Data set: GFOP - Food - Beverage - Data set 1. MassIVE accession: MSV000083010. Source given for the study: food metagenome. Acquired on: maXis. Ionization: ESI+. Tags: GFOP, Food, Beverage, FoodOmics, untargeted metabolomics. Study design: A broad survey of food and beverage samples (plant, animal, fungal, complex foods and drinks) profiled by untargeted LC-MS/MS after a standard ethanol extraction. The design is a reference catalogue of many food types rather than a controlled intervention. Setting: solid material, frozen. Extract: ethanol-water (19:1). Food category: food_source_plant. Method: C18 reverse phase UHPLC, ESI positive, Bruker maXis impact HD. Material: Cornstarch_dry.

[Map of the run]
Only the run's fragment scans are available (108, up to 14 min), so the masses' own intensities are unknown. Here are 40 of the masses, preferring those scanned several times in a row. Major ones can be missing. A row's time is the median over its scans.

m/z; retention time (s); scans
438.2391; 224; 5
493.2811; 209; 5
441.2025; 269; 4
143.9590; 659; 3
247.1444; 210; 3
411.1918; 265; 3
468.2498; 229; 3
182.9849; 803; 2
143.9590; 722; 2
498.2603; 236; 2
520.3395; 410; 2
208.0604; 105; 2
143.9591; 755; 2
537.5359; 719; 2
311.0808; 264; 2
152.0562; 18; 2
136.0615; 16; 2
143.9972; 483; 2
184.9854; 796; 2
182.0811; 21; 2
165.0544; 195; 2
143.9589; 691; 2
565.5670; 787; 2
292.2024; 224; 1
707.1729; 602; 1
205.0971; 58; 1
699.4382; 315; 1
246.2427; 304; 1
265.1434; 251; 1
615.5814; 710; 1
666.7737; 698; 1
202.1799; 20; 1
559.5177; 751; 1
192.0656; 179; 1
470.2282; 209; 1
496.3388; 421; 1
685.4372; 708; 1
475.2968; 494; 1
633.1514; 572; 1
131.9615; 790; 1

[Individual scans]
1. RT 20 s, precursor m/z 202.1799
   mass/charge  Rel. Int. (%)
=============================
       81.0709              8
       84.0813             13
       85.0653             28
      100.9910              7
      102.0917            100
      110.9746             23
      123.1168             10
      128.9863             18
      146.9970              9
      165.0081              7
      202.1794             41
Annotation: Likely 4-Hydroxy-1-(2-hydroxyethyl)-2,2,6,6-tetramethylpiperidine, CC1(C)CC(O)CC(C)(C)N1CCO (C11H23NO2, [M+H]+). (p = 0.75). Likely class: Piperidines.
Possible structures for C11H23NO2 [M+H]+ (probability): 4-Hydroxy-1-(2-hydroxyethyl)-2,2,6,6-tetramethylpiperidine, CC1(C)CC(O)CC(C)(C)N1CCO: 0.75 | 1-hydroxy-2,2,6-trimethyl-6-propylpiperidin-4-ol, CCCC1(C)CC(O)CC(C)(C)N1O: 0.03 | none of these: 0.22
Peak assignments: 84.0813 C5H10N+ tetrahydropyridinium (piperidine type) | 85.0653 C5H9O+ (loss of C6H15NO) | 102.0917 C5H12NO+ (loss of C6H12O) | 123.1168 C9H15+ | 202.1794 precursor

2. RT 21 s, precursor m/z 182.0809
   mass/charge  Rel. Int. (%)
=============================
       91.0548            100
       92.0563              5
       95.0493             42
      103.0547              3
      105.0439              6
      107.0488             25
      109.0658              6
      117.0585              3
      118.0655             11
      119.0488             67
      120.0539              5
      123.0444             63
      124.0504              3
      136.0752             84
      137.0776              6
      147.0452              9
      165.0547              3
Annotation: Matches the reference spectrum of Tyrosine. Formula C9H11NO3, ion [M+H]+, structure NC(Cc1ccc(O)cc1)C(=O)O. Compound class: Organic acids and derivatives / Carboxylic acids and derivatives.
Peak assignments: 91.0548 C7H7+ benzyl/tropylium | 95.0493 C6H7O+ (*c1ccc(O)cc1) | 103.0547 C8H7+ (loss of CH5NO3) | 107.0488 C7H7O+ hydroxybenzyl | 118.0655 C8H8N+ (loss of CH2O2 + H2O) | 119.0488 C8H7O+ (loss of CH5NO2) | 123.0444 C7H7O2+ (loss of C2H5NO) | 136.0752 C8H10NO+ tyrosine immonium | 165.0547 C9H9O3+ (loss of NH3)

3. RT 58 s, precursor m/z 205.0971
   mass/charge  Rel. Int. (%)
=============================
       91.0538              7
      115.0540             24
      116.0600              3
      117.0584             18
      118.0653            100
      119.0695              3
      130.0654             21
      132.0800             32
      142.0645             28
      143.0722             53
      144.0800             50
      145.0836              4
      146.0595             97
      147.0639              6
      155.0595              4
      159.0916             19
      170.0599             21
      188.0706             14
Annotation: Tryptophan, C11H12N2O2, [M+H]+, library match (level 2). SMILES C(c1c[nH]c2ccccc12)C(N)C(=O)O. Class: Indoles and derivatives.
Peak assignments: 91.0538 C7H7+ (loss of C4H6N2O2) | 115.0540 C9H7+ (loss of C2H6N2O2) | 118.0653 C8H8N+ (*c1c[nH]c2ccccc12) | 130.0654 C9H8N+ indolylmethyl (quinolinium) | 132.0800 C9H10N+ (*Cc1c[nH]c2ccccc12) | 142.0645 C10H8N+ (loss of CH5NO2) | 143.0722 C10H9N+• | 144.0800 C10H10N+ (loss of CH3NO2) | 146.0595 C9H8NO+ (loss of C2H5NO) | 159.0916 C10H11N2+ tryptophan immonium | 170.0599 C11H8NO+ (loss of H2O + NH3) | 188.0706 C11H10NO2+ (loss of NH3)

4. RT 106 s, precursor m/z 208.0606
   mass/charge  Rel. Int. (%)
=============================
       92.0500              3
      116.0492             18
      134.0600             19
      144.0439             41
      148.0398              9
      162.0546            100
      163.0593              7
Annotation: Likely formula C10H9NO4 ([M+H]+, ion C10H10NO4+). (p = 1.00). Likely class: Indoles and derivatives.
Possible structures for C10H9NO4 [M+H]+ (probability): 2-(7-hydroxy-2-oxo-1,3-dihydroindol-3-yl)acetic acid, O=C(O)CC1C(=O)Nc2c(O)cccc21: 0.14 | 2-(6-hydroxy-2-oxo-1,3-dihydroindol-3-yl)acetic acid, O=C(O)CC1C(=O)Nc2cc(O)ccc21: 0.05 | 2-(5-hydroxy-2-oxo-1,3-dihydroindol-3-yl)acetic acid, O=C(O)CC1C(=O)Nc2ccc(O)cc21 (in silico): 0.03 | none of these: 0.78
Peak assignments: 116.0492 C8H6N+ (loss of C2H4O4) | 134.0600 C8H8NO+ (loss of C2H2O3) | 144.0439 C9H6NO+ (loss of CH2O2 + H2O) | 148.0398 C8H6NO2+ (loss of C2H4O2) | 162.0546 C9H8NO2+ (loss of CH2O2)

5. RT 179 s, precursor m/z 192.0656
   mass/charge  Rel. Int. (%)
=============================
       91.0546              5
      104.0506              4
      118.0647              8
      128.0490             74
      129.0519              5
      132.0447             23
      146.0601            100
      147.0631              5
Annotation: [M+H]+, C10H9NO3, O=C(O)CC1C(O)=Nc2ccccc21, (2-oxo-2,3-dihydro-1H-indol-3-yl)acetic acid [level 2] Could also be 2-oxo-1,2,3,4-tetrahydroquinoline-4-carboxylic acid (O=C1CC(C(=O)O)c2ccccc2N1). Belongs to Indoles and derivatives.
Peak assignments: 91.0546 C7H7+ (loss of C3H3NO3) | 118.0647 C8H8N+ (loss of C2H2O3) | 128.0490 C9H6N+ (loss of CH2O2 + H2O) | 132.0447 C8H6NO+ (loss of C2H4O2) | 146.0601 C9H8NO+ (loss of CH2O2)

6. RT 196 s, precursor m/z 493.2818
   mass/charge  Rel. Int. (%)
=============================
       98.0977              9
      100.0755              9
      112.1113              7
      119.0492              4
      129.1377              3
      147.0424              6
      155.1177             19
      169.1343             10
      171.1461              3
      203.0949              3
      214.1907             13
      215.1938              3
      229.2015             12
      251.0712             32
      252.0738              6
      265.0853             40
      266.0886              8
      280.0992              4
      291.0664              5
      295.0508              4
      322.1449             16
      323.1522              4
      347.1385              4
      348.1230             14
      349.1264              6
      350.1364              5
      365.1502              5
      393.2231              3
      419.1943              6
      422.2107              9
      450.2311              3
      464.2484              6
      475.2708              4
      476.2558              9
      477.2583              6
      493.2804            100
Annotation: Likely formula C28H36N4O4 ([M+H]+, ion C28H37N4O4+). (p = 0.96).
Possible structures for C28H36N4O4 [M+H]+ (probability): O=C1CC2NCCCNCCCCN(CCCN1)C(=O)C=Cc1ccc(O)c(c1)Oc1ccc2cc1: 0.18 | O=C1C2c3cc(ccc3OC2c2ccc(O)cc2)C2CC(O)=NCCCN1CCCCNCCCN2: 0.14 | O=C1CC2NCCCNCCCCN(CCCN1)C(=O)C1c3c(cccc32)OC1c1ccc(O)cc1: 0.05 | none of these: 0.63
Peak assignments: 100.0755 C5H10NO+ | 112.1113 C7H14N+ | 119.0492 C8H7O+ | 129.1377 C7H17N2+ | 147.0424 C7H5N3O+• | 155.1177 C8H15N2O+ | 169.1343 C9H17N2O+ | 214.1907 C11H24N3O+ | 229.2015 C11H25N4O+ | 251.0712 C16H11O3+ | 265.0853 C17H13O3+ | 291.0664 C18H11O4+ | 322.1449 C20H20NO3+ (loss of C8H17N3O) | 323.1522 C20H21NO3+• | 347.1385 C21H19N2O3+ (loss of C7H18N2O) | 348.1230 C21H18NO4+ (loss of C7H19N3) | 350.1364 C19H18N4O3+• | 365.1502 C21H21N2O4+ (loss of C7H16N2) | 419.1943 C25H27N2O4+ (loss of C3H10N2) | 475.2708 C28H35N4O3+ (loss of H2O) | 476.2558 C28H34N3O4+ (loss of NH3) | 493.2804 precursor

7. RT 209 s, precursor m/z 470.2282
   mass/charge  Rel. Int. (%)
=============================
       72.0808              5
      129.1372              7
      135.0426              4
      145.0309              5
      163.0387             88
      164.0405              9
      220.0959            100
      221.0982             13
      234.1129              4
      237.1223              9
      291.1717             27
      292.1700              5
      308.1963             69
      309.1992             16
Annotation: Tentatively NCCCN(CCCCNC(=O)C=Cc1ccc(O)c(O)c1)C(=O)C=Cc1ccc(O)c(O)c1 or a related isomer (C25H31N3O6, [M+H]+). (p = 0.52).
Peak assignments: 72.0808 C4H10N+ | 163.0387 C9H7O3+ | 220.0959 C12H14NO3+ | 234.1129 C13H16NO3+ | 237.1223 C12H17N2O3+ | 291.1717 C19H21N3+• | 292.1700 C20H22NO+ (loss of C5H10N2O5) | 308.1963 C16H26N3O3+ (loss of C9H6O3)

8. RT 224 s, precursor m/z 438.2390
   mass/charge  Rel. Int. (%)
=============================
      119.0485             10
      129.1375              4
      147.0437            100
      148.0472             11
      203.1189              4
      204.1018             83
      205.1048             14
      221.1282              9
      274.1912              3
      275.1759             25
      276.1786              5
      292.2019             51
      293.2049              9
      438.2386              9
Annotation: Putatively Dicoumaroyl Spermidine (C25H31N3O4, [M+H]+): O=C(C=Cc1ccc(O)cc1)NCCCCNCCCNC(=O)C=Cc1ccc(O)cc1. Class: Benzenoids > Benzene and substituted derivatives.
Peak assignments: 119.0485 C8H7O+ (*C=Cc1ccc(O)cc1) | 129.1375 C7H17N2+ | 147.0437 C9H7O2+ coumaroyl acylium | 204.1018 C12H14NO2+ (*CCCNC(=O)C=Cc1ccc(O)cc1) | 221.1282 C12H17N2O2+ (*NCCCNC(=O)C=Cc1ccc(O)cc1) | 274.1912 C16H24N3O+ (loss of C9H8O3) | 275.1759 C16H23N2O2+ (loss of C9H9NO2) | 292.2019 C16H26N3O2+ (loss of C9H6O2) | 438.2386 precursor

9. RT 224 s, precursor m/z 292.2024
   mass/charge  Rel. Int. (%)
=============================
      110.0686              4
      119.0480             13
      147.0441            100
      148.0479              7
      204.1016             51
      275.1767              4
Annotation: Likely formula C16H25N3O2 ([M+H]+, ion C16H26N3O2+). (p = 0.95).
Possible structures for C16H25N3O2 [M+H]+ (probability): p-Coumaroyl spermidine, NCCCNCCCCNC(=O)C=Cc1ccc(O)cc1: 0.18 | NCCCCNCCCNC(=O)C=Cc1ccc(O)cc1 (in silico): 0.16 | none of these: 0.66
Peak assignments: 147.0441 C9H7O2+ (loss of C7H19N3) | 204.1016 C12H14NO2+ (loss of C4H12N2)

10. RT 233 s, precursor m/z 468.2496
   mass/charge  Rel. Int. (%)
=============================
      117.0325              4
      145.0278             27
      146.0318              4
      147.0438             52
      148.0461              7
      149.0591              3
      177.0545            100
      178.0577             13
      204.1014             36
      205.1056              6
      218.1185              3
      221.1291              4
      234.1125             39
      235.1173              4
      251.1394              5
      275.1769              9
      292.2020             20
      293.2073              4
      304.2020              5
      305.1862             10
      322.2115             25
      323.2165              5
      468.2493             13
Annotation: Tentatively COc1cc(C=CC(=O)NCCCCN(CCCN)C(=O)C=Cc2ccc(O)cc2)ccc1O or a related isomer (C26H33N3O5, [M+H]+). (p = 0.53). Likely class: Cinnamic acids and derivatives.
Possible structures for C26H33N3O5 [M+H]+ (probability): COc1cc(C=CC(=O)NCCCCN(CCCN)C(=O)C=Cc2ccc(O)cc2)ccc1O: 0.12 | COc1cc(C=CC(=O)NCCCCNCCCNC(=O)C=Cc2ccc(O)cc2)ccc1O: 0.11 | COc1cc(C=CC(=O)N(CCCCN)CCCNC(=O)C=Cc2ccc(O)cc2)ccc1O: 0.10 | COc1cc(C=CC(=O)NCCCNCCCCNC(=O)C=Cc2ccc(O)cc2)ccc1O: 0.05 | none of these: 0.62
Peak assignments: 117.0325 C8H5O+ | 145.0278 C9H5O2+ | 147.0438 C9H7O2+ | 177.0545 C10H9O3+ | 204.1014 C12H14NO2+ | 221.1291 C12H17N2O2+ | 234.1125 C13H16NO3+ | 251.1394 C13H19N2O3+ | 292.2020 C16H26N3O2+ (loss of C10H8O3) | 304.2020 C17H26N3O2+ (loss of C9H8O3) | 305.1862 C17H25N2O3+ (loss of C9H9NO2) | 322.2115 C17H28N3O3+ (loss of C9H6O2) | 468.2493 precursor

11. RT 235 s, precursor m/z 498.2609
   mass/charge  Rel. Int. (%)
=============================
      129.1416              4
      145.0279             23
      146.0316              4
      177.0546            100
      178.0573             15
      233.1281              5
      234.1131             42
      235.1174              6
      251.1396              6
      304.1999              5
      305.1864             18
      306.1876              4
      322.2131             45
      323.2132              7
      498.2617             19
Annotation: [M+H]+ of Di-feruloyl-spermidine (C27H35N3O6); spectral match. COc1cc(C=CC(=O)NCCCCNCCCNC(=O)C=Cc2ccc(O)c(OC)c2)ccc1O. (Phenols).
Peak assignments: 145.0279 C9H5O2+ | 177.0546 C10H9O3+ feruloyl acylium | 234.1131 C13H16NO3+ (*CCCNC(=O)C=Cc1ccc(O)c(OC)c1) | 305.1864 C17H25N2O3+ (loss of C10H11NO3) | 322.2131 C17H28N3O3+ (loss of C10H8O3) | 323.2132 C21H27N2O+ (loss of C6H9NO5) | 498.2617 precursor

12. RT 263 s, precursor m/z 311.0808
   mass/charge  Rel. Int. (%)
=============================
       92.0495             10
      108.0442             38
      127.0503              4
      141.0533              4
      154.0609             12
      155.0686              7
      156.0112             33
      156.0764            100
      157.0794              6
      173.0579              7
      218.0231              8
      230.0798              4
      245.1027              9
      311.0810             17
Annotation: Likely Sulfadimethoxine, COc1cc(NS(=O)(=O)c2ccc(N)cc2)nc(OC)n1 (C12H14N4O4S, [M+H]+). (p = 0.79). Likely class: Benzene and substituted derivatives.
Possible structures for C12H14N4O4S [M+H]+ (probability): Sulfadimethoxine, COc1cc(NS(=O)(=O)c2ccc(N)cc2)nc(OC)n1: 0.79 | sulphamoprine, COc1cc(OC)nc(NS(=O)(=O)c2ccc(N)cc2)n1: 0.09 | Sulfadoxine, COc1ncnc(NS(=O)(=O)c2ccc(N)cc2)c1OC: 0.05 | none of these: 0.07
Peak assignments: 92.0495 C6H6N+ (*c1ccc(N)cc1) | 108.0442 C6H6NO+ | 154.0609 C6H8N3O2+ (*Nc1cc(OC)nc(OC)n1) | 156.0112 C6H6NO2S+ (*S(=O)(=O)c1ccc(N)cc1) | 156.0764 C6H10N3O2+ (*Nc1cc(OC)nc(OC)n1) | 218.0231 C6H8N3O4S+ (*S(=O)(=O)Nc1cc(OC)nc(OC)n1) | 245.1027 C12H13N4O2+ (loss of H2O2S) | 311.0810 precursor

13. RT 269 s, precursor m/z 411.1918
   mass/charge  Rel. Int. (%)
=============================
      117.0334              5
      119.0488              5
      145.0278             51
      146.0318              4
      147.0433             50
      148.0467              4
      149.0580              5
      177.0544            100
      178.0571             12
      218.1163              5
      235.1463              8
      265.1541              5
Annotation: Likely COc1cc(C=CC(=O)NCCCCNC(=O)C=Cc2ccc(O)cc2)ccc1O (C23H26N2O5, [M+H]+). (p = 0.72). Likely class: Cinnamic acids and derivatives.
Possible structures for C23H26N2O5 [M+H]+ (probability): COc1cc(C=CC(=O)NCCCCNC(=O)C=Cc2ccc(O)cc2)ccc1O: 0.72 | Coumaroyl feruloylputrescine, COc1cc(C=CC(=O)N(CCCCN)C(=O)C=Cc2ccc(O)cc2)ccc1O: 0.04 | none of these: 0.24
Peak assignments: 117.0334 C8H5O+ | 119.0488 C8H7O+ (*C=Cc1ccc(O)cc1) | 145.0278 C9H5O2+ | 147.0433 C9H7O2+ coumaroyl acylium | 177.0544 C10H9O3+ feruloyl acylium | 218.1163 C13H16NO2+ (*CCCCNC(=O)C=Cc1ccc(O)cc1) | 265.1541 C14H21N2O3+ (loss of C9H6O2)

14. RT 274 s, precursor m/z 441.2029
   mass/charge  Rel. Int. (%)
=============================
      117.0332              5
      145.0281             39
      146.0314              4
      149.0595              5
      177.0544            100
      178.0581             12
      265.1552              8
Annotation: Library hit: Diferuloyl putrescine; C24H28N2O6; [M+H]+; COc1cc(C=CC(=O)NCCCCNC(=O)C=Cc2ccc(O)c(OC)c2)ccc1O. Class: Benzenoids / Phenols.
Peak assignments: 117.0332 C8H5O+ | 145.0281 C9H5O2+ | 149.0595 C9H9O2+ (*C=Cc1ccc(O)c(OC)c1) | 177.0544 C10H9O3+ feruloyl acylium | 265.1552 C14H21N2O3+ (*NCCCCNC(=O)C=Cc1ccc(O)c(OC)c1)

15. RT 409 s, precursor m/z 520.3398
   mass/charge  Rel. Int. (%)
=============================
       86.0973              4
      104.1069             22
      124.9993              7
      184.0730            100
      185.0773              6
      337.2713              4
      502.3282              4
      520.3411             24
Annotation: [M+H]+ of LPC 18:2, C26H50NO7P (rule-based lipid annotation).
Peak assignments: 86.0973 C5H12N+ | 104.1069 C5H14NO+ | 124.9993 C2H6O4P+ | 184.0730 C5H15NO4P+ | 520.3411 precursor

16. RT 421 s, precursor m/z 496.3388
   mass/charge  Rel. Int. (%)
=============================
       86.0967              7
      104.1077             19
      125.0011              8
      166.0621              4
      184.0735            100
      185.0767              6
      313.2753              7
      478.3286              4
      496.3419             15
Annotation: [M+H]+ of LPC 16:0, C24H50NO7P (rule-based lipid annotation).
Peak assignments: 86.0967 C5H12N+ | 104.1077 C5H14NO+ | 184.0735 C5H15NO4P+ | 478.3286 C24H49NO6P+ (loss of H2O) | 496.3419 precursor

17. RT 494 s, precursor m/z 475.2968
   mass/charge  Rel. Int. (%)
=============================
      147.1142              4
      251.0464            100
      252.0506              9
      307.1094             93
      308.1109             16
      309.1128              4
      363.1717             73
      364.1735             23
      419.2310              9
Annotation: Likely formula C28H43O4P ([M+H]+, ion C28H44O4P+). (p = 0.90). Likely class: Organic phosphoric acids and derivatives.
Peak assignments: 251.0464 C12H12O4P+ | 307.1094 C16H20O4P+ (loss of C12H24) | 363.1717 C20H28O4P+ (loss of C8H16)

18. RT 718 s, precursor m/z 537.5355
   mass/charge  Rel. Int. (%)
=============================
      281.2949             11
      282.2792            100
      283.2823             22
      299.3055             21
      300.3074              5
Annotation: Tentatively N-[2-(hexadecanoylamino)ethyl]hexadecanamide, CCCCCCCCCCCCCCCC(=O)NCCNC(=O)CCCCCCCCCCCCCCC or a related isomer (C34H68N2O2, [M+H]+). (p = 0.68). Likely class: Fatty Acyls.
Peak assignments: 281.2949 C18H37N2+ | 282.2792 C18H36NO+ | 299.3055 C18H39N2O+

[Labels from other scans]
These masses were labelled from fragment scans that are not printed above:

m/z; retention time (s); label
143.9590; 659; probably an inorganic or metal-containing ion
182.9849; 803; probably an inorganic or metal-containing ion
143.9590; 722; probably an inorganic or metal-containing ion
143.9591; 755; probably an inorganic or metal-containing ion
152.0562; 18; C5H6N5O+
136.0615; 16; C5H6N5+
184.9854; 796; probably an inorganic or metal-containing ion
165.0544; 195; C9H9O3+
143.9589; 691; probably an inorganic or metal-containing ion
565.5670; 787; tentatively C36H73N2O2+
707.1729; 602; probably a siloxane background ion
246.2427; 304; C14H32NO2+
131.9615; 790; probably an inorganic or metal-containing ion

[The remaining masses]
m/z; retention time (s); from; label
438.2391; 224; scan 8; putatively Dicoumaroyl Spermidine, C25H31N3O4 [M+H]+
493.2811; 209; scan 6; probably C28H36N4O4 [M+H]+
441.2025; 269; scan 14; putatively Diferuloyl putrescine, C24H28N2O6 [M+H]+
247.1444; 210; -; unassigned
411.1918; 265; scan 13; likely COc1cc(C=CC(=O)NCCCCNC(=O)C=Cc2ccc(O)cc2)ccc1O, C23H26N2O5 [M+H]+
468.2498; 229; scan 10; tentatively COc1cc(C=CC(=O)NCCCCN(CCCN)C(=O)C=Cc2ccc(O)cc2)ccc1O or an isomer, C26H33N3O5 [M+H]+
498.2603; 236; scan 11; putatively Di-feruloyl-spermidine, C27H35N3O6 [M+H]+
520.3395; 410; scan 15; LPC 18:2, C26H50NO7P [M+H]+
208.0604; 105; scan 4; probably C10H9NO4 [M+H]+
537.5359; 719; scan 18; tentatively N-[2-(hexadecanoylamino)ethyl]hexadecanamide or an isomer, C34H68N2O2 [M+H]+, usually a lab contaminant
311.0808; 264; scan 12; likely Sulfadimethoxine, C12H14N4O4S [M+H]+, often an added standard
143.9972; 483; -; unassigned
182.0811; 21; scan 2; putatively Tyrosine, C9H11NO3 [M+H]+
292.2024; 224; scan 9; probably C16H25N3O2 [M+H]+
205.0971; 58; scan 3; putatively Tryptophan, C11H12N2O2 [M+H]+
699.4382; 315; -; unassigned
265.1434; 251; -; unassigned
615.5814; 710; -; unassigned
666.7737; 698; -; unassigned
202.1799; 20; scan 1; likely 4-Hydroxy-1-(2-hydroxyethyl)-2,2,6,6-tetramethylpiperidine, C11H23NO2 [M+H]+, usually a lab contaminant
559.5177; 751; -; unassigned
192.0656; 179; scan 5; putatively (2-oxo-2,3-dihydro-1H-indol-3-yl)acetic acid or an isomer, C10H9NO3 [M+H]+
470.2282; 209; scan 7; tentatively NCCCN(CCCCNC(=O)C=Cc1ccc(O)c(O)c1)C(=O)C=Cc1ccc(O)c(O)c1 or an isomer, C25H31N3O6 [M+H]+
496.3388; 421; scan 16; LPC 16:0, C24H50NO7P [M+H]+
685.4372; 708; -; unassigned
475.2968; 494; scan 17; probably C28H43O4P [M+H]+
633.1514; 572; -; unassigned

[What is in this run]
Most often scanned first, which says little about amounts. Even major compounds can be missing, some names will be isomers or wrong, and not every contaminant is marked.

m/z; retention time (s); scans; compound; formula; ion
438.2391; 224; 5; putatively Dicoumaroyl Spermidine; C25H31N3O4; [M+H]+
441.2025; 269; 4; putatively Diferuloyl putrescine; C24H28N2O6; [M+H]+
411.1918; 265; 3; likely COc1cc(C=CC(=O)NCCCCNC(=O)C=Cc2ccc(O)cc2)ccc1O; C23H26N2O5; [M+H]+
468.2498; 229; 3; tentatively COc1cc(C=CC(=O)NCCCCN(CCCN)C(=O)C=Cc2ccc(O)cc2)ccc1O or an isomer; C26H33N3O5; [M+H]+
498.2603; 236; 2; putatively Di-feruloyl-spermidine; C27H35N3O6; [M+H]+
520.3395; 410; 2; LPC 18:2; C26H50NO7P; [M+H]+
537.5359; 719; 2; tentatively N-[2-(hexadecanoylamino)ethyl]hexadecanamide or an isomer, usually a lab contaminant; C34H68N2O2; [M+H]+
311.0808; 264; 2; likely Sulfadimethoxine, often an added standard; C12H14N4O4S; [M+H]+
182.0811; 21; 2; putatively Tyrosine; C9H11NO3; [M+H]+
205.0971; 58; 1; putatively Tryptophan; C11H12N2O2; [M+H]+
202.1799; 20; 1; likely 4-Hydroxy-1-(2-hydroxyethyl)-2,2,6,6-tetramethylpiperidine, usually a lab contaminant; C11H23NO2; [M+H]+
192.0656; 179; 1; putatively (2-oxo-2,3-dihydro-1H-indol-3-yl)acetic acid or an isomer; C10H9NO3; [M+H]+
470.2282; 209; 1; tentatively NCCCN(CCCCNC(=O)C=Cc1ccc(O)c(O)c1)C(=O)C=Cc1ccc(O)c(O)c1 or an isomer; C25H31N3O6; [M+H]+
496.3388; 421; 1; LPC 16:0; C24H50NO7P; [M+H]+